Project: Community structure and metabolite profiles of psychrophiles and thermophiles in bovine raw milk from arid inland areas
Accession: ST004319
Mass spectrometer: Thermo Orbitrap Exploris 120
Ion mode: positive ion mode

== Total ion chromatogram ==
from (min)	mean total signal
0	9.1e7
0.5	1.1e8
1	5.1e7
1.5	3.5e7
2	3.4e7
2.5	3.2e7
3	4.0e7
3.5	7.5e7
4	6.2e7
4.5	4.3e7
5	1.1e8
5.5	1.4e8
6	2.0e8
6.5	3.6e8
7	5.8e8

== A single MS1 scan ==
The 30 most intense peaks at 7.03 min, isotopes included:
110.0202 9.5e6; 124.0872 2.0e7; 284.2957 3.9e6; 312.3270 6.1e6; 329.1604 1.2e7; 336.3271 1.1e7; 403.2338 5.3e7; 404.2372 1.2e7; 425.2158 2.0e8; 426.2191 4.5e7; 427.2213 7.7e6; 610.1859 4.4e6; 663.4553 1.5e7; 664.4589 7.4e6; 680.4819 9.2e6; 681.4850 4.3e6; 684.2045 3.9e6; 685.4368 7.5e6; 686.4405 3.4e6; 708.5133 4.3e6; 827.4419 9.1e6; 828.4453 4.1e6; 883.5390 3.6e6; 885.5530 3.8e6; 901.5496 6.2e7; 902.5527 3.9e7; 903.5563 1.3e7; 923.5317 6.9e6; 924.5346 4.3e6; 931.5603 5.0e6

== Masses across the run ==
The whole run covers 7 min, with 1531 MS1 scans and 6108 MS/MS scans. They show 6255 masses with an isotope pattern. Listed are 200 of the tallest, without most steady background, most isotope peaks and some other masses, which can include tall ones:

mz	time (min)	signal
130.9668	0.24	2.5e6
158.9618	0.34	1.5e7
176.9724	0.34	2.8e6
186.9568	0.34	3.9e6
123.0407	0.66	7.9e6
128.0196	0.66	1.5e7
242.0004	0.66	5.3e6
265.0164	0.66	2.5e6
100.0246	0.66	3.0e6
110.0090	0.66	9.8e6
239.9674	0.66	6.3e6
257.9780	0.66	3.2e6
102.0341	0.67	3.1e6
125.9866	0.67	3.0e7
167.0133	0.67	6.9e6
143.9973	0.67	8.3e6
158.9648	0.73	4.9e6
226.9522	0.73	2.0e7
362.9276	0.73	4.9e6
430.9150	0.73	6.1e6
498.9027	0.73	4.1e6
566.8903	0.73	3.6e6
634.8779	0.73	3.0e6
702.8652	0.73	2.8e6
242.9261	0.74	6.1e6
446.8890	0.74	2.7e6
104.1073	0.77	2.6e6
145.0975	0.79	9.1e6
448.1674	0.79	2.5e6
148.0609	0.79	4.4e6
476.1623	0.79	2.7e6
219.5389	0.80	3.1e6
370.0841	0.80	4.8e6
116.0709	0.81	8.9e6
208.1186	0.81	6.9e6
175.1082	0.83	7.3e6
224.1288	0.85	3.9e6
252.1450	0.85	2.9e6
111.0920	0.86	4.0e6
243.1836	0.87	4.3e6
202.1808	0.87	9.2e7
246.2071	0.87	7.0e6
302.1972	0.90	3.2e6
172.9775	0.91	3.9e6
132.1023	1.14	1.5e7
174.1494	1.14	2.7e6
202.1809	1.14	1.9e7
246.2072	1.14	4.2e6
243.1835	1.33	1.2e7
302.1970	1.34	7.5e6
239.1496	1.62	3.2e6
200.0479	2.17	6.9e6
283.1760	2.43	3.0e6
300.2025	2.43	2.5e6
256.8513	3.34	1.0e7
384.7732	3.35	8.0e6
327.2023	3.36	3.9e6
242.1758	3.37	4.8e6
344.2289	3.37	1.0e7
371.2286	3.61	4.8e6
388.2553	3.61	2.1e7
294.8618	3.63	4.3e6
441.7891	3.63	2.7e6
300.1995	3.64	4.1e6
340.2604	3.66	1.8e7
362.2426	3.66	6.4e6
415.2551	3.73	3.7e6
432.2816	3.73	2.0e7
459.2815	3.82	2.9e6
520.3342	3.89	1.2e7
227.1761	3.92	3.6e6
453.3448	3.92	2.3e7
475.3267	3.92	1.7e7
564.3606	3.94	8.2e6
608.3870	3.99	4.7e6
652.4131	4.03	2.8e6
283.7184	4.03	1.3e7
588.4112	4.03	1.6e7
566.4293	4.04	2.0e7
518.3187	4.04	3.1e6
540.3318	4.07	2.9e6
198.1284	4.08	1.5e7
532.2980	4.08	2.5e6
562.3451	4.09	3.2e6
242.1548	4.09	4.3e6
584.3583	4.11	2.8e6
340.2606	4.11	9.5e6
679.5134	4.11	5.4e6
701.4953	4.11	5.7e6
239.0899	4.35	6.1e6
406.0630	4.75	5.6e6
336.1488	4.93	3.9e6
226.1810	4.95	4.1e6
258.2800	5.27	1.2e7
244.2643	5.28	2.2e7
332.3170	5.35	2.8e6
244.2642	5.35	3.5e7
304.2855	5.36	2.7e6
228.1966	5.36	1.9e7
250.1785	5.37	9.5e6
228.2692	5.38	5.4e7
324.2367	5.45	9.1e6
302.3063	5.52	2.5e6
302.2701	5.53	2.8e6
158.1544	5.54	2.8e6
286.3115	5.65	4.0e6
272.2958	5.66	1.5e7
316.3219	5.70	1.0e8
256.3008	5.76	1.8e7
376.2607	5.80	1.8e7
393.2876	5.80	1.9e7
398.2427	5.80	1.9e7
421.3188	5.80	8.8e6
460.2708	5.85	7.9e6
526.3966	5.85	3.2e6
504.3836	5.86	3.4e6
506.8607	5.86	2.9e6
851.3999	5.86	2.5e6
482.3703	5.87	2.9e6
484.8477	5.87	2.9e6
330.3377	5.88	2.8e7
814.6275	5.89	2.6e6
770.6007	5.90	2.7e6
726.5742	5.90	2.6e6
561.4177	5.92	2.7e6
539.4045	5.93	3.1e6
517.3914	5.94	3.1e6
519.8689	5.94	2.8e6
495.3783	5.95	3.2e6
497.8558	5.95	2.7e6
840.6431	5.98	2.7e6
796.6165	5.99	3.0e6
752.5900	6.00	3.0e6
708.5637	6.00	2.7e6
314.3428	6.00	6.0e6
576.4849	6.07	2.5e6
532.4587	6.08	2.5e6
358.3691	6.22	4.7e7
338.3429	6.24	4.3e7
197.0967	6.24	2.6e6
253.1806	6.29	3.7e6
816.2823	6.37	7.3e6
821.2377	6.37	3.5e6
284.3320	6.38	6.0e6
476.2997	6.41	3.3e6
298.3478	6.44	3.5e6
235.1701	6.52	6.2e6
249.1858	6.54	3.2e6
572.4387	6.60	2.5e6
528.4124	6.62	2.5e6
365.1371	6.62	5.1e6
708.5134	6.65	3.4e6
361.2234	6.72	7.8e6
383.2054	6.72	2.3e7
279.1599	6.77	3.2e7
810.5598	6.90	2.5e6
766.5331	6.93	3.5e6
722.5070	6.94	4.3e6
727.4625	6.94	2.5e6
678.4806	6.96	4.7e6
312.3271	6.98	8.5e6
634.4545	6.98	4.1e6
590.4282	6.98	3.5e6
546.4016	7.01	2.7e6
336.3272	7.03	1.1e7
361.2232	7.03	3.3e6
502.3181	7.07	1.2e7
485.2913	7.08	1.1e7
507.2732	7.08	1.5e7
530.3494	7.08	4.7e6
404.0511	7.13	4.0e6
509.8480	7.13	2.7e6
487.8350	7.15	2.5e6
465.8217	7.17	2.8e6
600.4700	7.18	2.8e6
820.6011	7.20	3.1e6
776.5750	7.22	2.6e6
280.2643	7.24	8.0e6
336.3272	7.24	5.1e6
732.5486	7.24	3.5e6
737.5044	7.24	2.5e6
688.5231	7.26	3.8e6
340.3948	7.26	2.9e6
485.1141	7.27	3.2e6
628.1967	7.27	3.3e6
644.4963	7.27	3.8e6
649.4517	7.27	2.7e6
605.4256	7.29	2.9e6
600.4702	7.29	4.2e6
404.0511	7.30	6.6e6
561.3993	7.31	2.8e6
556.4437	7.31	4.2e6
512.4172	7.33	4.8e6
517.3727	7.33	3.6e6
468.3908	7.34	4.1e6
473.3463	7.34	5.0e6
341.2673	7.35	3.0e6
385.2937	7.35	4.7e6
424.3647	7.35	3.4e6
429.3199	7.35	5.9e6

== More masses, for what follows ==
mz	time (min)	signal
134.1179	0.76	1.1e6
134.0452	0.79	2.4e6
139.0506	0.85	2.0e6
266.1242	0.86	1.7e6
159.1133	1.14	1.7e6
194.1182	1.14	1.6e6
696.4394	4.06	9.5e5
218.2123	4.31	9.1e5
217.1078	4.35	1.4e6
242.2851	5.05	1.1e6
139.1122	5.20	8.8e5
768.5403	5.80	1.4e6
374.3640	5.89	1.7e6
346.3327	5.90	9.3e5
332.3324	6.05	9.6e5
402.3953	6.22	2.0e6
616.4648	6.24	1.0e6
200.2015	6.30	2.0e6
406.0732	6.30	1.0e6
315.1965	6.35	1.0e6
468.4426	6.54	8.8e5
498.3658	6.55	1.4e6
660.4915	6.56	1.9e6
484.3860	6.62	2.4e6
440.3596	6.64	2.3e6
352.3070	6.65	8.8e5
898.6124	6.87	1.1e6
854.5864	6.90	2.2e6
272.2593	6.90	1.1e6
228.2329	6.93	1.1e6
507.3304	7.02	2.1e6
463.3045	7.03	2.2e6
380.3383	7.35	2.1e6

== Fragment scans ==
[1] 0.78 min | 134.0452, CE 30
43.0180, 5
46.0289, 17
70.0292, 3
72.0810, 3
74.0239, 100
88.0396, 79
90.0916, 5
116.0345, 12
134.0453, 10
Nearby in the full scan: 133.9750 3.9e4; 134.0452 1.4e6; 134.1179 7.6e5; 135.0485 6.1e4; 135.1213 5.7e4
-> Level 2: Aspartic acid | C4H7NO4 | [M+H]+ | NC(CC(=O)O)C(=O)O.
Annotated peaks: m/z 43.0180 C2H3O+ (C2H5NO3 lost); m/z 46.0289 CH4NO+ (C3H4O3 lost); m/z 70.0292 C3H4NO+ (CH2O2 + H2O lost); m/z 74.0239 C2H4NO2+ (C2H4O2 lost); m/z 88.0396 C3H6NO2+ (CH2O2 lost); m/z 116.0345 C4H6NO3+ (H2O lost); m/z 134.0453 precursor

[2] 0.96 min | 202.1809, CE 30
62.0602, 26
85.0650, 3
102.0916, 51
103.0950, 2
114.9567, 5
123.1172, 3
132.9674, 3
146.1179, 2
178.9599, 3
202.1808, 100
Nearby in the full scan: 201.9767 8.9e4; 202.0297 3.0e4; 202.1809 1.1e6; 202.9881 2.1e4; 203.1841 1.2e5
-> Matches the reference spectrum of 4-Hydroxy-1-(2-hydroxyethyl)-2,2,6,6-tetramethylpiperidine. Formula C11H23NO2, ion [M+H]+, structure C(O)CN1C(C)(C)CC(O)CC1(C)C.
Annotated peaks: m/z 62.0602 C2H8NO+ (C9H16O lost); m/z 85.0650 C5H9O+ (C6H15NO lost); m/z 102.0916 C5H12NO+ (C6H12O lost); m/z 123.1172 C9H15+; m/z 146.1179 C7H16NO2+ (C4H8 lost); m/z 202.1808 precursor

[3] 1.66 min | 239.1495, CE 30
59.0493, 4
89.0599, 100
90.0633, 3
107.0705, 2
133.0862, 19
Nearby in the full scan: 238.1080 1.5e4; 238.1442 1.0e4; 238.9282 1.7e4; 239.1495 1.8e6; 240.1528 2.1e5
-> [M+H]+ of C10H22O6, probably pentaethylene glycol, OCCOCCOCCOCCOCCO. Class: Organooxygen compounds.
Ranked candidates for C10H22O6 [M+H]+: pentaethylene glycol, OCCOCCOCCOCCOCCO: 0.89; none of these: 0.11
Annotated peaks: m/z 89.0599 C4H9O2+ (C6H14O4 lost); m/z 133.0862 C6H13O3+ (C4H10O3 lost)

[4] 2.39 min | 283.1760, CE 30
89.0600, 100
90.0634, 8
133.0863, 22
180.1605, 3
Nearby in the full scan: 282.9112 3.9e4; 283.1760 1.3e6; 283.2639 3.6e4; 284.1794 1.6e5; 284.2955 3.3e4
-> C12H26O7, seen as [M+H]+; assigned to Hexaethylene glycol, OCCOCCOCCOCCOCCOCCO.
Ranked candidates for C12H26O7 [M+H]+: Hexaethylene glycol, OCCOCCOCCOCCOCCOCCO: 0.94; none of these: 0.06
Annotated peaks: m/z 89.0600 C4H9O2+ (C8H18O5 lost); m/z 133.0863 C6H13O3+ (C6H14O4 lost)

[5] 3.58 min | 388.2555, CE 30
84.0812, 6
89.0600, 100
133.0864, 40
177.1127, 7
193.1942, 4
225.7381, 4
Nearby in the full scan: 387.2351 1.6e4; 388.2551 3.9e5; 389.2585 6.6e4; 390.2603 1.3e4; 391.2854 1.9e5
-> C16H34O9, seen as [M+NH4]+; assigned to Octaethylene glycol, OCCOCCOCCOCCOCCOCCOCCOCCO. Class: Organooxygen compounds.
Ranked candidates for C16H34O9 [M+NH4]+: Octaethylene glycol, OCCOCCOCCOCCOCCOCCOCCOCCO: 0.91; none of these: 0.09
Annotated peaks: m/z 89.0600 C4H9O2+; m/z 133.0864 C6H13O3+; m/z 177.1127 C8H17O4+

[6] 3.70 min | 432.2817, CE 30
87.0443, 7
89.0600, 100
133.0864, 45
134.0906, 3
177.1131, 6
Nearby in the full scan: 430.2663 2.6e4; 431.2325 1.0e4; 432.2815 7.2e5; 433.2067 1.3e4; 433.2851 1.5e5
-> [M+NH4]+ of C18H38O10, probably Nonaethylene glycol, OCCOCCOCCOCCOCCOCCOCCOCCOCCO.
Ranked candidates for C18H38O10 [M+NH4]+: Nonaethylene glycol, OCCOCCOCCOCCOCCOCCOCCOCCOCCO: 0.86; none of these: 0.14
Annotated peaks: m/z 87.0443 C4H7O2+; m/z 89.0600 C4H9O2+; m/z 133.0864 C6H13O3+; m/z 177.1131 C8H17O4+

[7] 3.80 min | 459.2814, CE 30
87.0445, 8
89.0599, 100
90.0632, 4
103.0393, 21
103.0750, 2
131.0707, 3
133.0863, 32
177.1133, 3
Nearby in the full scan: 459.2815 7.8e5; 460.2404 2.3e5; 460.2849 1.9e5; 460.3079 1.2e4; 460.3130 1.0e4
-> [M+H]+ of C20H42O11, probably decaethylene glycol, OCCOCCOCCOCCOCCOCCOCCOCCOCCOCCO.
Ranked candidates for C20H42O11 [M+H]+: decaethylene glycol, OCCOCCOCCOCCOCCOCCOCCOCCOCCOCCO: 0.89; none of these: 0.11
Annotated peaks: m/z 87.0445 C4H7O2+; m/z 89.0599 C4H9O2+; m/z 103.0393 C4H7O3+; m/z 133.0863 C6H13O3+

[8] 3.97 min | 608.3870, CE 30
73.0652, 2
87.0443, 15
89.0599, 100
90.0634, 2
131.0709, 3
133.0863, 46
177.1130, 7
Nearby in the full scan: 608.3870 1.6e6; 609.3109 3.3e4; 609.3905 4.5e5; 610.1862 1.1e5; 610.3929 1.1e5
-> Formula C26H54O14, ion [M+NH4]+. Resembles HO-PEG13-OH (OCCOCCOCCOCCOCCOCCOCCOCCOCCOCCOCCOCCOCCO) but not peak for peak; possibly an isomer.
Annotated peaks: m/z 73.0652 C4H9O+; m/z 87.0443 C4H7O2+; m/z 89.0599 C4H9O2+; m/z 133.0863 C6H13O3+; m/z 177.1130 C8H17O4+

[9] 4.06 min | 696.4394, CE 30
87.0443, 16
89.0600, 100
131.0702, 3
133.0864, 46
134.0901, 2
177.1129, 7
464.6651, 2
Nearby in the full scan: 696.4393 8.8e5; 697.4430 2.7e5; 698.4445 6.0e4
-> [M+NH4]+ of C30H62O16, probably HO-PEG15-OH, OCCOCCOCCOCCOCCOCCOCCOCCOCCOCCOCCOCCOCCOCCOCCO. Class: Organooxygen compounds.
Ranked candidates for C30H62O16 [M+NH4]+: HO-PEG15-OH, OCCOCCOCCOCCOCCOCCOCCOCCOCCOCCOCCOCCOCCOCCOCCO: 0.89; none of these: 0.11
Annotated peaks: m/z 87.0443 C4H7O2+; m/z 89.0600 C4H9O2+; m/z 133.0864 C6H13O3+; m/z 177.1129 C8H17O4+

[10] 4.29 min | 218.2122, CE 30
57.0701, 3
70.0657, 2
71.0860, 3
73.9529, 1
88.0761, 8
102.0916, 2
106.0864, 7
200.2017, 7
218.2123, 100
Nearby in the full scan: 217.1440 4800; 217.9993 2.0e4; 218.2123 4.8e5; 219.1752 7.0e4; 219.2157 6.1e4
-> Tentatively 2-[2-hydroxyethyl(octyl)amino]ethanol, CCCCCCCCN(CCO)CCO (C12H27NO2, [M+H]+).
Ranked candidates: 2-[2-hydroxyethyl(octyl)amino]ethanol, CCCCCCCCN(CCO)CCO as [M+H]+: 0.59; Dodecanoic acid, CCCCCCCCCCCC(=O)O as [M+NH4]+: 0.07; none of these: 0.34
Annotated peaks: m/z 57.0701 C4H9+ (C8H19NO2 lost); m/z 70.0657 C4H8N+; m/z 71.0860 C5H11+ (C7H17NO2 lost); m/z 88.0761 C4H10NO+ (C8H18O lost); m/z 102.0916 C5H12NO+ (C7H16O lost); m/z 106.0864 C4H12NO2+ (C8H16 lost); m/z 200.2017 C12H26NO+ (H2O lost); m/z 218.2123 precursor

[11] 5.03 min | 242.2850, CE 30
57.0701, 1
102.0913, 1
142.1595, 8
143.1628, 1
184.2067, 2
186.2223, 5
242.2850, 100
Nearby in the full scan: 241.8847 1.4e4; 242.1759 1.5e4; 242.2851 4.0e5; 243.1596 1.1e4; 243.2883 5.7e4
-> C16H36N, seen as [M]+; assigned to Tetrabutylammonium, CCCC[N+](CCCC)(CCCC)CCCC.
Ranked candidates for C16H36N [M]+: Tetrabutylammonium, CCCC[N+](CCCC)(CCCC)CCCC: 0.94; none of these: 0.06
Annotated peaks: m/z 57.0701 C4H9+ (C12H27N lost); m/z 142.1595 C9H20N+ (C7H16 lost); m/z 184.2067 C12H26N+ (C4H10 lost); m/z 186.2223 C12H28N+ (C4H8 lost); m/z 242.2850 precursor

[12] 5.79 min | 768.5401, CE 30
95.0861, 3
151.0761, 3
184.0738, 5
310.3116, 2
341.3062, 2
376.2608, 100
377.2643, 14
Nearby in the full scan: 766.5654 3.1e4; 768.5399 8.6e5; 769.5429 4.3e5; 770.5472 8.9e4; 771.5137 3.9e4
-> [2M+NH4]+ of C21H33N3O3, probably CC(C)(C)C(=O)Nc1cc(NC(=O)C(C)(C)C)cc(NC(=O)C(C)(C)C)c1. This ion alone may not settle the call.
Annotated peaks: m/z 376.2608 C21H34N3O3+

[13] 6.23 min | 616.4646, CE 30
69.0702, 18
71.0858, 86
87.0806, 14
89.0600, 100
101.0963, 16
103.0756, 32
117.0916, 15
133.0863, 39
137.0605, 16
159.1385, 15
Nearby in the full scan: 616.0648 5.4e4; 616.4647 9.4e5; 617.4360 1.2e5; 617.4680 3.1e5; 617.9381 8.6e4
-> [M+NH4]+ of C30H62O11; a weak lead is CCCCCCCCCCOCCOCCOCCOCCOCCOCCOCCOCCOCCOCCO or something close to it.
Ranked candidates for C30H62O11 [M+NH4]+: CCCCCCCCCCOCCOCCOCCOCCOCCOCCOCCOCCOCCOCCO: 0.35; none of these: 0.65
Annotated peaks: m/z 69.0702 C5H9+; m/z 71.0858 C5H11+; m/z 87.0806 C5H11O+; m/z 89.0600 C4H9O2+; m/z 101.0963 C6H13O+; m/z 103.0756 C5H11O2+; m/z 117.0916 C6H13O2+; m/z 133.0863 C6H13O3+; m/z 137.0605 C8H9O2+; m/z 159.1385 C9H19O2+

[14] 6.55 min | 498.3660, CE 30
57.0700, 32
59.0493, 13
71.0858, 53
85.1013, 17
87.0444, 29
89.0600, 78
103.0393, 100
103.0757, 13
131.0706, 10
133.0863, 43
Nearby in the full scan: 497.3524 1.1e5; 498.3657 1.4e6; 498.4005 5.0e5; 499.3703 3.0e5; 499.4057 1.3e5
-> [M+NH4]+ of C24H48O9; a weak lead is CCCCCCCCCCOCCOCCOCCOCCOCCOCCOCC(=O)O or something close to it.
Annotated peaks: m/z 57.0700 C4H9+; m/z 59.0493 C3H7O+; m/z 71.0858 C5H11+; m/z 85.1013 C6H13+; m/z 87.0444 C4H7O2+; m/z 89.0600 C4H9O2+; m/z 103.0393 C4H7O3+; m/z 103.0757 C5H11O2+; m/z 131.0706 C6H11O3+; m/z 133.0863 C6H13O3+

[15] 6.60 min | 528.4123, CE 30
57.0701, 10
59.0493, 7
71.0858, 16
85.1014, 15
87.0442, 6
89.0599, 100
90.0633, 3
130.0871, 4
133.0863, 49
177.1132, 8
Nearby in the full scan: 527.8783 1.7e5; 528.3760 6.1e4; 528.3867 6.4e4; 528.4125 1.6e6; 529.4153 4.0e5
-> [M+NH4]+ of C26H54O9; probably CCCCCCCCCCOCCOCCOCCOCCOCCOCCOCCOCCO or a near isomer.
Annotated peaks: m/z 57.0701 C4H9+; m/z 59.0493 C3H7O+; m/z 71.0858 C5H11+; m/z 85.1014 C6H13+; m/z 87.0442 C4H7O2+; m/z 89.0599 C4H9O2+; m/z 133.0863 C6H13O3+; m/z 177.1132 C8H17O4+

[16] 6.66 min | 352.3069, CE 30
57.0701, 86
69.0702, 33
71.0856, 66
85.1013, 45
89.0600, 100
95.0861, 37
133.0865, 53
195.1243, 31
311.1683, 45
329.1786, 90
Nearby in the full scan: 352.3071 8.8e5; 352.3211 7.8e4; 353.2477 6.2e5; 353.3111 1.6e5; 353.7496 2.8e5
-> [M+NH4]+ of C18H38O5; a weak lead is 2-[2-[2-(2-decoxyethoxy)ethoxy]ethoxy]ethanol, CCCCCCCCCCOCCOCCOCCOCCO or something close to it.
Ranked candidates for C18H38O5 [M+NH4]+: 2-[2-[2-(2-decoxyethoxy)ethoxy]ethoxy]ethanol, CCCCCCCCCCOCCOCCOCCOCCO: 0.44; 2-[2-[2-[2-(8-methylnonoxy)ethoxy]ethoxy]ethoxy]ethanol, CC(C)CCCCCCCOCCOCCOCCOCCO: 0.04; none of these: 0.52
Annotated peaks: m/z 57.0701 C4H9+; m/z 69.0702 C5H9+; m/z 71.0856 C5H11+; m/z 85.1013 C6H13+; m/z 95.0861 C7H11+

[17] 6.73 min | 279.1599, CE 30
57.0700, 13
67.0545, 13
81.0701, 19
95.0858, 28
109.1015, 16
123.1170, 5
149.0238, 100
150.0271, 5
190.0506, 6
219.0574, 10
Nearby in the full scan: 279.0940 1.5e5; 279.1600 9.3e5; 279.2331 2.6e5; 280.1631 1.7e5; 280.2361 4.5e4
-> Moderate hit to Dibutyl phthalate, C(CC)COC(=O)c1ccccc1C(=O)OCCCC; C16H22O4 as [M+H]+. The formula is firmer than the structure.
Annotated peaks: m/z 67.0545 C5H7+; m/z 81.0701 C6H9+ (C10H14O4 lost); m/z 95.0858 C7H11+ (C9H12O4 lost); m/z 109.1015 C8H13+ (C8H10O4 lost); m/z 123.1170 C9H15+ (C7H8O4 lost); m/z 149.0238 C8H5O3+ (C8H18O lost)

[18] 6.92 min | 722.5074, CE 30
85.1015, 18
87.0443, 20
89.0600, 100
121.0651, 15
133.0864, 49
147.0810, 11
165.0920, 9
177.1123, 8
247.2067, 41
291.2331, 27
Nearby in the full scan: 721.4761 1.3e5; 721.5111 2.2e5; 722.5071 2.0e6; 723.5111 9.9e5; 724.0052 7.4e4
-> [M+NH4]+ of C37H68O12; a weak lead is CCCCCCCCCc1ccc(OCCOCCOCCOCCOCCOCCOCCOCCOCCOCCOCCO)cc1 or something close to it.
Ranked candidates for C37H68O12 [M+NH4]+: CCCCCCCCCc1ccc(OCCOCCOCCOCCOCCOCCOCCOCCOCCOCCOCCO)cc1: 0.37; CCCCCCC(C)(C)c1ccc(OCCOCCOCCOCCOCCOCCOCCOCCOCCOCCOCCO)cc1: 0.11; CCC(C)CCC(CC)c1ccc(OCCOCCOCCOCCOCCOCCOCCOCCOCCOCCOCCO)cc1: 0.06; none of these: 0.46
Annotated peaks: m/z 85.1015 C6H13+; m/z 87.0443 C4H7O2+; m/z 89.0600 C4H9O2+; m/z 121.0651 C8H9O+; m/z 133.0864 C6H13O3+; m/z 147.0810 C10H11O+; m/z 165.0920 C10H13O2+; m/z 177.1123 C8H17O4+; m/z 247.2067 C17H27O+; m/z 291.2331 C19H31O2+

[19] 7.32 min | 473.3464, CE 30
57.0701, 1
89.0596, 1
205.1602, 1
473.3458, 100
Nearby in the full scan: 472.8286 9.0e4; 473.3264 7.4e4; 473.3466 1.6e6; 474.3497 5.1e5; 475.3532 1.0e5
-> [M+Na]+ of C24H50O7; a weak lead is Hexaethylene glycol monododecyl ether, CCCCCCCCCCCCOCCOCCOCCOCCOCCOCCO or something close to it. This ion alone may not settle the call.
Annotated peaks: m/z 57.0701 C4H9+; m/z 205.1602 C14H21O+; m/z 473.3458 precursor

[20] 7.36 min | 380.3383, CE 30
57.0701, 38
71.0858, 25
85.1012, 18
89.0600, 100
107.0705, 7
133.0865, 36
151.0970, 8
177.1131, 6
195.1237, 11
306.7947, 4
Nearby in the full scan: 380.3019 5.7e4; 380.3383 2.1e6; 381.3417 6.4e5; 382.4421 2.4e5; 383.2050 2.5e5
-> [M+NH4]+ of C20H42O5; probably 3,6,9,12-Tetraoxatetracosan-1-ol, CCCCCCCCCCCCOCCOCCOCCOCCO or a near isomer.
Annotated peaks: m/z 57.0701 C4H9+; m/z 71.0858 C5H11+; m/z 85.1012 C6H13+; m/z 107.0705 C4H11O3+; m/z 151.0970 C6H15O4+; m/z 195.1237 C8H19O5+ (C12H27N lost)

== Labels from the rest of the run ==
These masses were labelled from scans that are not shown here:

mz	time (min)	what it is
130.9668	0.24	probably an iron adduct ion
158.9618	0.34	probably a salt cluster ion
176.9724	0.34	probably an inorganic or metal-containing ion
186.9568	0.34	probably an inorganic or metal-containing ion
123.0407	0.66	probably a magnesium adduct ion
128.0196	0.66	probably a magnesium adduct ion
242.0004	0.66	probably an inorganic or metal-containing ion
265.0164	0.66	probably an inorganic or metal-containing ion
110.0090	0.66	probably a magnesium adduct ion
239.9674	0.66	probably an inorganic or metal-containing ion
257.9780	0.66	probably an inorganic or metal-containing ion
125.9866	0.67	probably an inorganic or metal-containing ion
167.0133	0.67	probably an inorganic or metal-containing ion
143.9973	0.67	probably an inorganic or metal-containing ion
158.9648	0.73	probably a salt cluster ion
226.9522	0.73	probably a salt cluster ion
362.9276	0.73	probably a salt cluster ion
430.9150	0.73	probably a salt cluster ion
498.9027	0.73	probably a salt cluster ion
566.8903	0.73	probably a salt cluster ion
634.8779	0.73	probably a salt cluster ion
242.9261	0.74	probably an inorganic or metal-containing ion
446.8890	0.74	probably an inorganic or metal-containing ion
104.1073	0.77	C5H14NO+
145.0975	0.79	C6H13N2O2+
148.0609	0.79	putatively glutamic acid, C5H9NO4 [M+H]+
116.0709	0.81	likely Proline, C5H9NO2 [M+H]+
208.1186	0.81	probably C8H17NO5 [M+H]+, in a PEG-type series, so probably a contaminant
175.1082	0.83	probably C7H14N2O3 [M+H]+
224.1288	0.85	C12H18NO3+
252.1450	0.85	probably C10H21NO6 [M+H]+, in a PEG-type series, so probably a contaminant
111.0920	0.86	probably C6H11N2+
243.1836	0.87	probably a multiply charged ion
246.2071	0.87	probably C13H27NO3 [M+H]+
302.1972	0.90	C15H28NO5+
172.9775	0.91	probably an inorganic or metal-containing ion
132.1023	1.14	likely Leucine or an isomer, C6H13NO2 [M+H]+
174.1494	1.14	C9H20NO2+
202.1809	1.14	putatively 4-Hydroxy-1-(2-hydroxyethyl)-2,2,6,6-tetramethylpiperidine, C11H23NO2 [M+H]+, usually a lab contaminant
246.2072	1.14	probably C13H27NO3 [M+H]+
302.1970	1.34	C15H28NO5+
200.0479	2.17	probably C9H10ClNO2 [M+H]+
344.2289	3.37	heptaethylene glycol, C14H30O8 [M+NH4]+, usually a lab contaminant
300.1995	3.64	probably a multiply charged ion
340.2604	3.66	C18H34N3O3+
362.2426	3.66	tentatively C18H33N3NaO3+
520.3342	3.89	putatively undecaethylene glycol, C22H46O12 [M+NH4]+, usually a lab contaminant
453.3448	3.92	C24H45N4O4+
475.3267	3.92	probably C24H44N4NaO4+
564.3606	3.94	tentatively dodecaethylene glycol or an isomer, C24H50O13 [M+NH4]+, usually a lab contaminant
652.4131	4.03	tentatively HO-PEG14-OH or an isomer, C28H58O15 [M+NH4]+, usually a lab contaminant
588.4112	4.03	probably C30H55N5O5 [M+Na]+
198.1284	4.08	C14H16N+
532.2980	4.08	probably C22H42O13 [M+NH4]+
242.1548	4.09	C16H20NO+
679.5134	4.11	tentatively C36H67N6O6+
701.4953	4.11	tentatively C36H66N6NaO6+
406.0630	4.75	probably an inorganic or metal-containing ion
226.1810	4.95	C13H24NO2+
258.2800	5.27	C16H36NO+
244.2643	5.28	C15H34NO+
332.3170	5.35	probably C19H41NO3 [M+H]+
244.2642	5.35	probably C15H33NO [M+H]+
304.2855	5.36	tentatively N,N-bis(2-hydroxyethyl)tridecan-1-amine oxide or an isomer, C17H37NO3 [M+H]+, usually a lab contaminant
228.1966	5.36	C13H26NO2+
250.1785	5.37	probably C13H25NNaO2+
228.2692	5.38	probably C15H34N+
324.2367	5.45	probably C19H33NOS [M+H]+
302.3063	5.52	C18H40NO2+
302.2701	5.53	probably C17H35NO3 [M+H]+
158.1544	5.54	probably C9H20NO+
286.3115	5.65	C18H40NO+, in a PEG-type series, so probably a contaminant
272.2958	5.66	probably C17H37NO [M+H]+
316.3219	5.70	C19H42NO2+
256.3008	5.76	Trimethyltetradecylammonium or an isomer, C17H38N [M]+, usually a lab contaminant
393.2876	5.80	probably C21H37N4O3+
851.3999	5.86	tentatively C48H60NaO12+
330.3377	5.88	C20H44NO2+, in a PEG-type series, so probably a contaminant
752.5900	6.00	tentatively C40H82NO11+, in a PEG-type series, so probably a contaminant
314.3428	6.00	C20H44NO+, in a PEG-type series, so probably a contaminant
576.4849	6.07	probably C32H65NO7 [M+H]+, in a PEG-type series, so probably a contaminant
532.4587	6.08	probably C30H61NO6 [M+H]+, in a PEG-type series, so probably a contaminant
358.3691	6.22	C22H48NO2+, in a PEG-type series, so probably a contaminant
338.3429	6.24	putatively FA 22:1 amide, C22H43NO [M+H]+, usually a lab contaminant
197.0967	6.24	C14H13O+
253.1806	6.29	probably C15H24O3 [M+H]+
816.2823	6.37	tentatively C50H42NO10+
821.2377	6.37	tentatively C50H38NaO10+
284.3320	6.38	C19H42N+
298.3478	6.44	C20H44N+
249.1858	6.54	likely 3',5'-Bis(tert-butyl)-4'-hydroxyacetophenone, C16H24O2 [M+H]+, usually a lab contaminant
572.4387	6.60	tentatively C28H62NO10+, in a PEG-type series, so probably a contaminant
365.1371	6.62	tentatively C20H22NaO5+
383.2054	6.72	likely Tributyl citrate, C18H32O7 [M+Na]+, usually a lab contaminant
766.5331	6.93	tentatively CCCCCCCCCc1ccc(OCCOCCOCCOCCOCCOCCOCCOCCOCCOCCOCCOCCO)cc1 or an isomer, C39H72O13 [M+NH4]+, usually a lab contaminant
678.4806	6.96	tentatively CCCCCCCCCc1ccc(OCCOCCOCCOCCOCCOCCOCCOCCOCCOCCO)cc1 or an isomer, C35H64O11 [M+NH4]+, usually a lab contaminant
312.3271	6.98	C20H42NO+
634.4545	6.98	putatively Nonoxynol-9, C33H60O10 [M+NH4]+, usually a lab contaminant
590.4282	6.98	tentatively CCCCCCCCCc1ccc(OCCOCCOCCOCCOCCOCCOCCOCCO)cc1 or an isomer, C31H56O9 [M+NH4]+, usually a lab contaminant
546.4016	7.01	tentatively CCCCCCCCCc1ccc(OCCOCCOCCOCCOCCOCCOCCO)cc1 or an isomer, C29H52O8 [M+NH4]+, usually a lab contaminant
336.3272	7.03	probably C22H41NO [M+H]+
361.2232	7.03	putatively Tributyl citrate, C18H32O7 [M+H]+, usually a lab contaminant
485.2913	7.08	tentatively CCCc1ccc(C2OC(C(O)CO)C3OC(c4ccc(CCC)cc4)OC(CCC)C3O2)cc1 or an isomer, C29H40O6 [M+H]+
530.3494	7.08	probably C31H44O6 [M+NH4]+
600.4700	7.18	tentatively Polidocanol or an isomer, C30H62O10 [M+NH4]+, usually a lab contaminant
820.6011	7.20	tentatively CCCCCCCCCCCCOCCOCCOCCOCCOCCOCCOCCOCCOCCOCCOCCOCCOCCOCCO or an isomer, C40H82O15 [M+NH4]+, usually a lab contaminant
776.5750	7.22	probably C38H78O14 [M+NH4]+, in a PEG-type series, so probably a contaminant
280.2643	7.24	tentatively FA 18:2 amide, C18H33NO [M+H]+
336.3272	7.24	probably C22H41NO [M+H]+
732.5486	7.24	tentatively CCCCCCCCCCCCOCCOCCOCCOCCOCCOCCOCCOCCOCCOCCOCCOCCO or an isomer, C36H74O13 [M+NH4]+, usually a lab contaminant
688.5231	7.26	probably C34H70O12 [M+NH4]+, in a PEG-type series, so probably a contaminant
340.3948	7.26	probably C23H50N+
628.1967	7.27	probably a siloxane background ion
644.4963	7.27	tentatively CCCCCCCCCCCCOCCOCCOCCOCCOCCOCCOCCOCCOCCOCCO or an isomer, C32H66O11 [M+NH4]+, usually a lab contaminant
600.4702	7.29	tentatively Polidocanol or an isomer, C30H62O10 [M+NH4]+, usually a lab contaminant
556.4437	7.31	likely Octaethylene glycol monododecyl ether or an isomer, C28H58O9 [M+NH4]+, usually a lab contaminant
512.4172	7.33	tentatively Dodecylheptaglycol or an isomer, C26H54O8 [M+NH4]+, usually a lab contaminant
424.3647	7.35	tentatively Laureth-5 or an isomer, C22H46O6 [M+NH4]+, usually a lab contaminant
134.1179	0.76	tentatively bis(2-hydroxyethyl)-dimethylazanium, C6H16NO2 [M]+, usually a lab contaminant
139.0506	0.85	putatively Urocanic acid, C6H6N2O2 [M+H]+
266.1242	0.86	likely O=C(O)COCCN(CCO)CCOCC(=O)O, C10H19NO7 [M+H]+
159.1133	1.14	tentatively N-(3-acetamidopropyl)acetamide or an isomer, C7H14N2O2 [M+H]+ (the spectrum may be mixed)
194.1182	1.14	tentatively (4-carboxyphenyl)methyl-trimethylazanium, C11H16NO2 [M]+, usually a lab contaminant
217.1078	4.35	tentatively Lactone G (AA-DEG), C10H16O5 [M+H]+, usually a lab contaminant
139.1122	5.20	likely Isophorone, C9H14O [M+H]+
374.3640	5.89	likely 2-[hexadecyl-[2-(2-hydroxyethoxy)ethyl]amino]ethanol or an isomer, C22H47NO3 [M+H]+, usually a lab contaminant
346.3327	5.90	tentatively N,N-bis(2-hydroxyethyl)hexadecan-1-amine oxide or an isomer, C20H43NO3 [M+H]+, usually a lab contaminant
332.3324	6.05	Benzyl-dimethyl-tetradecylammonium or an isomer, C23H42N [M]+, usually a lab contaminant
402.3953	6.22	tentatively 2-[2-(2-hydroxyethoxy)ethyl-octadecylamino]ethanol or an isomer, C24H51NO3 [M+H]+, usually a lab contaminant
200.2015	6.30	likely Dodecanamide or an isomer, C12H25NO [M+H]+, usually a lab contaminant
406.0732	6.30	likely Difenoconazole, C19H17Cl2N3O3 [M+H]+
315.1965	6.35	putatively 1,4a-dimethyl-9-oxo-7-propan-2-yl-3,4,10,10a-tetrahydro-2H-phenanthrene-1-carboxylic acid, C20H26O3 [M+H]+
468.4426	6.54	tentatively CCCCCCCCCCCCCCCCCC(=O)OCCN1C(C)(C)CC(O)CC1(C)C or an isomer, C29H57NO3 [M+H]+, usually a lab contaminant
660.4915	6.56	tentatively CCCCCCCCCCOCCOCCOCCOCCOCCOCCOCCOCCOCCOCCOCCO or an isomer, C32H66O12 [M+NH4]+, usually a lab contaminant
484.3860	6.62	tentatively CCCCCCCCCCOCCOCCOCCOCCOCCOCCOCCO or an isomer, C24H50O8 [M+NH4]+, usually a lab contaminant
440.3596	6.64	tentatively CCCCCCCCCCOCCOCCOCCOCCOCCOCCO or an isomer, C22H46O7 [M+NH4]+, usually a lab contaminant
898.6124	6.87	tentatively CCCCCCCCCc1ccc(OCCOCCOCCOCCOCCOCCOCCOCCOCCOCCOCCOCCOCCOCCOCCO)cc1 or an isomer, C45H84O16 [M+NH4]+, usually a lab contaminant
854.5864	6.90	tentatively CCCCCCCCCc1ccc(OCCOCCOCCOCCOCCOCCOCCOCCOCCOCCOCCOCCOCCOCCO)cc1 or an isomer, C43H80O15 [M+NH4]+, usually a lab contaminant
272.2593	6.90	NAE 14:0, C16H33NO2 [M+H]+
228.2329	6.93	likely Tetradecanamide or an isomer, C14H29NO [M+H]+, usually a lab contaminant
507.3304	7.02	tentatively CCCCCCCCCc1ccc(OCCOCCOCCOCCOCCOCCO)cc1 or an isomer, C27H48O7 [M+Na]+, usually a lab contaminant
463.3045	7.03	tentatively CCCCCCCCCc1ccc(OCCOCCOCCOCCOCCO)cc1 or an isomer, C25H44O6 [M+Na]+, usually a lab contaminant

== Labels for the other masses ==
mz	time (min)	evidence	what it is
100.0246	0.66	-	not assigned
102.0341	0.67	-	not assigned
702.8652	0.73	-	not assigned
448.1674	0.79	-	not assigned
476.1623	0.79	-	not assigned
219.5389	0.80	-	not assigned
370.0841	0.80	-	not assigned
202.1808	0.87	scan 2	putatively 4-Hydroxy-1-(2-hydroxyethyl)-2,2,6,6-tetramethylpiperidine, C11H23NO2 [M+H]+, usually a lab contaminant
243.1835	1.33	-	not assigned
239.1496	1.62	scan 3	likely pentaethylene glycol, C10H22O6 [M+H]+, usually a lab contaminant
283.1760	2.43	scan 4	Hexaethylene glycol, C12H26O7 [M+H]+, usually a lab contaminant
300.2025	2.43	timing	probably [M+NH4]+ of the molecule that gives 283.1760 (Hexaethylene glycol), usually a lab contaminant
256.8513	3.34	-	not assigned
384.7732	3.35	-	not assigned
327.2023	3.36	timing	probably [M+H]+ of the molecule that gives 344.2289 (heptaethylene glycol), usually a lab contaminant
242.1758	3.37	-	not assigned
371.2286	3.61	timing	probably [M+H]+ of the molecule that gives 388.2553 (Octaethylene glycol), usually a lab contaminant
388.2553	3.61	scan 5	Octaethylene glycol, C16H34O9 [M+NH4]+, usually a lab contaminant
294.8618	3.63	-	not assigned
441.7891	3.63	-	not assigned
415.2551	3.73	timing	probably [M+H]+ of the molecule that gives 432.2816 (likely Nonaethylene glycol), usually a lab contaminant
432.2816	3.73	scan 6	likely Nonaethylene glycol, C18H38O10 [M+NH4]+, usually a lab contaminant
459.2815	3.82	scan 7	likely decaethylene glycol, C20H42O11 [M+H]+, usually a lab contaminant
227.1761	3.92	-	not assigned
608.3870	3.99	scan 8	tentatively HO-PEG13-OH or an isomer, C26H54O14 [M+NH4]+, usually a lab contaminant
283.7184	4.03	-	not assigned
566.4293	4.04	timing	probably [M+H]+ of the molecule that gives 588.4112 (C30H55N5O5)
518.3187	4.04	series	likely an ethoxylated polymer, in a series with steps of C2H4O
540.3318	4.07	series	likely an ethoxylated polymer, in a series with steps of C2H4O
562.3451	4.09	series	likely an ethoxylated polymer, in a series with steps of C2H4O
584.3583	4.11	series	likely an ethoxylated polymer, in a series with steps of C2H4O
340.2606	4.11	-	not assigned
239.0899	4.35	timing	probably [M+Na]+ of the molecule that gives 217.1078 (tentatively Lactone G (AA-DEG)), usually a lab contaminant
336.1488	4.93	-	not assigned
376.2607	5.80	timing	probably [M+H]+ of the molecule that gives 768.5403 (C21H33N3O3), usually a lab contaminant
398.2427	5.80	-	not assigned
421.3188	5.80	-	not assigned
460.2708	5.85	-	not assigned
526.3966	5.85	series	likely an ethoxylated polymer, in a series with steps of C2H4O
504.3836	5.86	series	likely an ethoxylated polymer, in a series with steps of C2H4O
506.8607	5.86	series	likely an ethoxylated polymer, in a series with steps of C2H4O
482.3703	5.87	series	likely an ethoxylated polymer, in a series with steps of C2H4O
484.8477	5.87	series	likely an ethoxylated polymer, in a series with steps of C2H4O
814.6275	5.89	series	likely an ethoxylated polymer, in a series with steps of C2H4O
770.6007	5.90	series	likely an ethoxylated polymer, in a series with steps of C2H4O
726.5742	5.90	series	likely an ethoxylated polymer, in a series with steps of C2H4O
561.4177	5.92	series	likely an ethoxylated polymer, in a series with steps of C2H4O
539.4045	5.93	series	likely an ethoxylated polymer, in a series with steps of C2H4O
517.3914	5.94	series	likely an ethoxylated polymer, in a series with steps of C2H4O
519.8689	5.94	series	likely an ethoxylated polymer, in a series with steps of C2H4O
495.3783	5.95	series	likely an ethoxylated polymer, in a series with steps of C2H4O
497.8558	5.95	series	likely an ethoxylated polymer, in a series with steps of C2H4O
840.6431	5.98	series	likely an ethoxylated polymer, in a series with steps of C2H4O
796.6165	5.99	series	likely an ethoxylated polymer, in a series with steps of C2H4O
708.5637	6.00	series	likely an ethoxylated polymer, in a series with steps of C2H4O
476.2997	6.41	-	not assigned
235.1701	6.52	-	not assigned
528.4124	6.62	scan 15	likely CCCCCCCCCCOCCOCCOCCOCCOCCOCCOCCOCCO or an isomer, C26H54O9 [M+NH4]+, usually a lab contaminant
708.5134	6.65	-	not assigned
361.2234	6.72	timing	probably [M+H]+ of the molecule that gives 383.2054 (likely Tributyl citrate), usually a lab contaminant
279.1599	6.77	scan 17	tentatively Dibutyl phthalate or an isomer, C16H22O4 [M+H]+, usually a lab contaminant
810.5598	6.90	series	likely an ethoxylated polymer, in a series with steps of C2H4O
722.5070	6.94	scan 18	tentatively CCCCCCCCCc1ccc(OCCOCCOCCOCCOCCOCCOCCOCCOCCOCCOCCO)cc1 or an isomer, C37H68O12 [M+NH4]+, usually a lab contaminant
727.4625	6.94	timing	probably [M+Na]+ of the molecule that gives 722.5070 (C37H68O12), usually a lab contaminant
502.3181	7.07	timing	probably [M+NH4]+ of the molecule that gives 485.2913 (C29H40O6)
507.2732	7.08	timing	probably [M+Na]+ of the molecule that gives 485.2913 (C29H40O6)
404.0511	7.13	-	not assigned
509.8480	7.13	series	likely an ethoxylated polymer, in a series with steps of C2H4O
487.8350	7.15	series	likely an ethoxylated polymer, in a series with steps of C2H4O
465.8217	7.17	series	likely an ethoxylated polymer, in a series with steps of C2H4O
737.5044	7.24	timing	probably [M+Na]+ of the molecule that gives 732.5486 (C36H74O13), usually a lab contaminant
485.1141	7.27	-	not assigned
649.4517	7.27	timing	probably [M+Na]+ of the molecule that gives 644.4963 (tentatively CCCCCCCCCCCCOCCOCCOCCOCCOCCOCCOCCOCCOCCOCCO or an isomer), usually a lab contaminant
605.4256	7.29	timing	probably [M+Na]+ of the molecule that gives 600.4702 (tentatively Polidocanol or an isomer), usually a lab contaminant
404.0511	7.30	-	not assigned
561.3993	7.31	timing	probably [M+Na]+ of the molecule that gives 556.4437 (likely Octaethylene glycol monododecyl ether or an isomer), usually a lab contaminant
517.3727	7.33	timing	probably [M+Na]+ of the molecule that gives 512.4172 (tentatively Dodecylheptaglycol or an isomer), usually a lab contaminant
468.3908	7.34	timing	probably [M+NH4]+ of the molecule that gives 473.3463 (tentatively Hexaethylene glycol monododecyl ether or an isomer), usually a lab contaminant
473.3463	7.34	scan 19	tentatively Hexaethylene glycol monododecyl ether or an isomer, C24H50O7 [M+Na]+, usually a lab contaminant
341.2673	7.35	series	likely an ethoxylated polymer, in a series with steps of C2H4O
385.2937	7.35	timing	probably [M+Na]+ of the molecule that gives 380.3383 (likely 3,6,9,12-Tetraoxatetracosan-1-ol or an isomer), usually a lab contaminant
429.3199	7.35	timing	probably [M+Na]+ of the molecule that gives 424.3647 (tentatively Laureth-5 or an isomer), usually a lab contaminant
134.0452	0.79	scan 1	putatively Aspartic acid, C4H7NO4 [M+H]+
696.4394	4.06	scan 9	likely HO-PEG15-OH, C30H62O16 [M+NH4]+, usually a lab contaminant
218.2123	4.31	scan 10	tentatively 2-[2-hydroxyethyl(octyl)amino]ethanol, C12H27NO2 [M+H]+, usually a lab contaminant
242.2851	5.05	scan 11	Tetrabutylammonium, C16H36N [M]+, usually a lab contaminant
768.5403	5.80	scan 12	likely CC(C)(C)C(=O)Nc1cc(NC(=O)C(C)(C)C)cc(NC(=O)C(C)(C)C)c1, C21H33N3O3 [2M+NH4]+, usually a lab contaminant
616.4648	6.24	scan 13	tentatively CCCCCCCCCCOCCOCCOCCOCCOCCOCCOCCOCCOCCOCCO or an isomer, C30H62O11 [M+NH4]+, usually a lab contaminant
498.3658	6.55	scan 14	tentatively CCCCCCCCCCOCCOCCOCCOCCOCCOCCOCC(=O)O or an isomer, C24H48O9 [M+NH4]+, usually a lab contaminant
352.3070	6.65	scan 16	tentatively 2-[2-[2-(2-decoxyethoxy)ethoxy]ethoxy]ethanol or an isomer, C18H38O5 [M+NH4]+, usually a lab contaminant
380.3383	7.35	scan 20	likely 3,6,9,12-Tetraoxatetracosan-1-ol or an isomer, C20H42O5 [M+NH4]+, usually a lab contaminant

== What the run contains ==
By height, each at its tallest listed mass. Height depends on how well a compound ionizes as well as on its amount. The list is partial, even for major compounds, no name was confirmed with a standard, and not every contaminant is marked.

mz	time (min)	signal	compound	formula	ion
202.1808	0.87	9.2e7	putatively 4-Hydroxy-1-(2-hydroxyethyl)-2,2,6,6-tetramethylpiperidine, usually a lab contaminant	C11H23NO2	[M+H]+
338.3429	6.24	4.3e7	putatively FA 22:1 amide, usually a lab contaminant	C22H43NO	[M+H]+
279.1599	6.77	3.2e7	tentatively Dibutyl phthalate or an isomer, usually a lab contaminant	C16H22O4	[M+H]+
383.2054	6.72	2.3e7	likely Tributyl citrate, usually a lab contaminant	C18H32O7	[M+Na]+
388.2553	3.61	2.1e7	Octaethylene glycol, usually a lab contaminant	C16H34O9	[M+NH4]+
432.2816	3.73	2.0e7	likely Nonaethylene glycol, usually a lab contaminant	C18H38O10	[M+NH4]+
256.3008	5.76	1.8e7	Trimethyltetradecylammonium or an isomer, usually a lab contaminant	C17H38N	[M]+
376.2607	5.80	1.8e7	likely CC(C)(C)C(=O)Nc1cc(NC(=O)C(C)(C)C)cc(NC(=O)C(C)(C)C)c1, usually a lab contaminant	C21H33N3O3	probably [M+H]+
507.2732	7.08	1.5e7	tentatively CCCc1ccc(C2OC(C(O)CO)C3OC(c4ccc(CCC)cc4)OC(CCC)C3O2)cc1 or an isomer	C29H40O6	probably [M+Na]+
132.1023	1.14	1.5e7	likely Leucine or an isomer	C6H13NO2	[M+H]+
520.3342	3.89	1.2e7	putatively undecaethylene glycol, usually a lab contaminant	C22H46O12	[M+NH4]+
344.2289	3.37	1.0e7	heptaethylene glycol, usually a lab contaminant	C14H30O8	[M+NH4]+
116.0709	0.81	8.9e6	likely Proline	C5H9NO2	[M+H]+
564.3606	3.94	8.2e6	tentatively dodecaethylene glycol or an isomer, usually a lab contaminant	C24H50O13	[M+NH4]+
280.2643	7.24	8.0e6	tentatively FA 18:2 amide	C18H33NO	[M+H]+
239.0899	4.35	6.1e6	tentatively Lactone G (AA-DEG), usually a lab contaminant	C10H16O5	probably [M+Na]+
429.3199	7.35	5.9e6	tentatively Laureth-5 or an isomer, usually a lab contaminant	C22H46O6	probably [M+Na]+
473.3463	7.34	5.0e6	tentatively Hexaethylene glycol monododecyl ether or an isomer, usually a lab contaminant	C24H50O7	[M+Na]+
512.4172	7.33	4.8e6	tentatively Dodecylheptaglycol or an isomer, usually a lab contaminant	C26H54O8	[M+NH4]+
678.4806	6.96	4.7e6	tentatively CCCCCCCCCc1ccc(OCCOCCOCCOCCOCCOCCOCCOCCOCCOCCO)cc1 or an isomer, usually a lab contaminant	C35H64O11	[M+NH4]+
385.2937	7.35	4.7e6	likely 3,6,9,12-Tetraoxatetracosan-1-ol or an isomer, usually a lab contaminant	C20H42O5	probably [M+Na]+
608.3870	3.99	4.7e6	tentatively HO-PEG13-OH or an isomer, usually a lab contaminant	C26H54O14	[M+NH4]+
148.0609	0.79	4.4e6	putatively glutamic acid	C5H9NO4	[M+H]+
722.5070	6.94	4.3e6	tentatively CCCCCCCCCc1ccc(OCCOCCOCCOCCOCCOCCOCCOCCOCCOCCOCCO)cc1 or an isomer, usually a lab contaminant	C37H68O12	[M+NH4]+
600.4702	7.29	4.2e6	tentatively Polidocanol or an isomer, usually a lab contaminant	C30H62O10	[M+NH4]+
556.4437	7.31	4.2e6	likely Octaethylene glycol monododecyl ether or an isomer, usually a lab contaminant	C28H58O9	[M+NH4]+
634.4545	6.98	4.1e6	putatively Nonoxynol-9, usually a lab contaminant	C33H60O10	[M+NH4]+
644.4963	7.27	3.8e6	tentatively CCCCCCCCCCCCOCCOCCOCCOCCOCCOCCOCCOCCOCCOCCO or an isomer, usually a lab contaminant	C32H66O11	[M+NH4]+
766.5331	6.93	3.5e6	tentatively CCCCCCCCCc1ccc(OCCOCCOCCOCCOCCOCCOCCOCCOCCOCCOCCOCCO)cc1 or an isomer, usually a lab contaminant	C39H72O13	[M+NH4]+
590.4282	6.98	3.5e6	tentatively CCCCCCCCCc1ccc(OCCOCCOCCOCCOCCOCCOCCOCCO)cc1 or an isomer, usually a lab contaminant	C31H56O9	[M+NH4]+
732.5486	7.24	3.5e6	tentatively CCCCCCCCCCCCOCCOCCOCCOCCOCCOCCOCCOCCOCCOCCOCCOCCO or an isomer, usually a lab contaminant	C36H74O13	[M+NH4]+
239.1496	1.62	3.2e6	likely pentaethylene glycol, usually a lab contaminant	C10H22O6	[M+H]+
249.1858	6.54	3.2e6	likely 3',5'-Bis(tert-butyl)-4'-hydroxyacetophenone, usually a lab contaminant	C16H24O2	[M+H]+
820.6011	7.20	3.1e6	tentatively CCCCCCCCCCCCOCCOCCOCCOCCOCCOCCOCCOCCOCCOCCOCCOCCOCCOCCO or an isomer, usually a lab contaminant	C40H82O15	[M+NH4]+
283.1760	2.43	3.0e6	Hexaethylene glycol, usually a lab contaminant	C12H26O7	[M+H]+
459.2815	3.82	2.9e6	likely decaethylene glycol, usually a lab contaminant	C20H42O11	[M+H]+
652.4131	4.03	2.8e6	tentatively HO-PEG14-OH or an isomer, usually a lab contaminant	C28H58O15	[M+NH4]+
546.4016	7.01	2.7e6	tentatively CCCCCCCCCc1ccc(OCCOCCOCCOCCOCCOCCOCCO)cc1 or an isomer, usually a lab contaminant	C29H52O8	[M+NH4]+
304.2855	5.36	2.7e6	tentatively N,N-bis(2-hydroxyethyl)tridecan-1-amine oxide or an isomer, usually a lab contaminant	C17H37NO3	[M+H]+
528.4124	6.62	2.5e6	likely CCCCCCCCCCOCCOCCOCCOCCOCCOCCOCCOCCO or an isomer, usually a lab contaminant	C26H54O9	[M+NH4]+
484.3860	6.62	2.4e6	tentatively CCCCCCCCCCOCCOCCOCCOCCOCCOCCOCCO or an isomer, usually a lab contaminant	C24H50O8	[M+NH4]+
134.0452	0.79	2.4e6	putatively Aspartic acid	C4H7NO4	[M+H]+
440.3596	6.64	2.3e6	tentatively CCCCCCCCCCOCCOCCOCCOCCOCCOCCO or an isomer, usually a lab contaminant	C22H46O7	[M+NH4]+
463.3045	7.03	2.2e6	tentatively CCCCCCCCCc1ccc(OCCOCCOCCOCCOCCO)cc1 or an isomer, usually a lab contaminant	C25H44O6	[M+Na]+
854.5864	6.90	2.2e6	tentatively CCCCCCCCCc1ccc(OCCOCCOCCOCCOCCOCCOCCOCCOCCOCCOCCOCCOCCOCCO)cc1 or an isomer, usually a lab contaminant	C43H80O15	[M+NH4]+
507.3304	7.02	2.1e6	tentatively CCCCCCCCCc1ccc(OCCOCCOCCOCCOCCOCCO)cc1 or an isomer, usually a lab contaminant	C27H48O7	[M+Na]+
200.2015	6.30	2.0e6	likely Dodecanamide or an isomer, usually a lab contaminant	C12H25NO	[M+H]+
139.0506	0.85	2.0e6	putatively Urocanic acid	C6H6N2O2	[M+H]+
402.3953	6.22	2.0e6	tentatively 2-[2-(2-hydroxyethoxy)ethyl-octadecylamino]ethanol or an isomer, usually a lab contaminant	C24H51NO3	[M+H]+
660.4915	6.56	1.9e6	tentatively CCCCCCCCCCOCCOCCOCCOCCOCCOCCOCCOCCOCCOCCOCCO or an isomer, usually a lab contaminant	C32H66O12	[M+NH4]+
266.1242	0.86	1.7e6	likely O=C(O)COCCN(CCO)CCOCC(=O)O	C10H19NO7	[M+H]+
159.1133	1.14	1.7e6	tentatively N-(3-acetamidopropyl)acetamide or an isomer (the spectrum may be mixed)	C7H14N2O2	[M+H]+
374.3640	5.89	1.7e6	likely 2-[hexadecyl-[2-(2-hydroxyethoxy)ethyl]amino]ethanol or an isomer, usually a lab contaminant	C22H47NO3	[M+H]+
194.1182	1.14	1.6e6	tentatively (4-carboxyphenyl)methyl-trimethylazanium, usually a lab contaminant	C11H16NO2	[M]+
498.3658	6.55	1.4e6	tentatively CCCCCCCCCCOCCOCCOCCOCCOCCOCCOCC(=O)O or an isomer, usually a lab contaminant	C24H48O9	[M+NH4]+
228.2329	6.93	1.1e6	likely Tetradecanamide or an isomer, usually a lab contaminant	C14H29NO	[M+H]+
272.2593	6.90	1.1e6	NAE 14:0	C16H33NO2	[M+H]+
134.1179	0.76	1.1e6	tentatively bis(2-hydroxyethyl)-dimethylazanium, usually a lab contaminant	C6H16NO2	[M]+
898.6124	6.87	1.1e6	tentatively CCCCCCCCCc1ccc(OCCOCCOCCOCCOCCOCCOCCOCCOCCOCCOCCOCCOCCOCCOCCO)cc1 or an isomer, usually a lab contaminant	C45H84O16	[M+NH4]+
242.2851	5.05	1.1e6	Tetrabutylammonium, usually a lab contaminant	C16H36N	[M]+
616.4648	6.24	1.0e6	tentatively CCCCCCCCCCOCCOCCOCCOCCOCCOCCOCCOCCOCCOCCO or an isomer, usually a lab contaminant	C30H62O11	[M+NH4]+
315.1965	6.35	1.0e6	putatively 1,4a-dimethyl-9-oxo-7-propan-2-yl-3,4,10,10a-tetrahydro-2H-phenanthrene-1-carboxylic acid	C20H26O3	[M+H]+
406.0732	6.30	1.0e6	likely Difenoconazole	C19H17Cl2N3O3	[M+H]+
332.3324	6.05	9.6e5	Benzyl-dimethyl-tetradecylammonium or an isomer, usually a lab contaminant	C23H42N	[M]+
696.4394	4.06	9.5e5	likely HO-PEG15-OH, usually a lab contaminant	C30H62O16	[M+NH4]+
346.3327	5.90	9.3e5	tentatively N,N-bis(2-hydroxyethyl)hexadecan-1-amine oxide or an isomer, usually a lab contaminant	C20H43NO3	[M+H]+
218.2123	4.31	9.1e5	tentatively 2-[2-hydroxyethyl(octyl)amino]ethanol, usually a lab contaminant	C12H27NO2	[M+H]+
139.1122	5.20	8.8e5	likely Isophorone	C9H14O	[M+H]+
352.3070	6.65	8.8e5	tentatively 2-[2-[2-(2-decoxyethoxy)ethoxy]ethoxy]ethanol or an isomer, usually a lab contaminant	C18H38O5	[M+NH4]+
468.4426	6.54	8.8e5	tentatively CCCCCCCCCCCCCCCCCC(=O)OCCN1C(C)(C)CC(O)CC1(C)C or an isomer, usually a lab contaminant	C29H57NO3	[M+H]+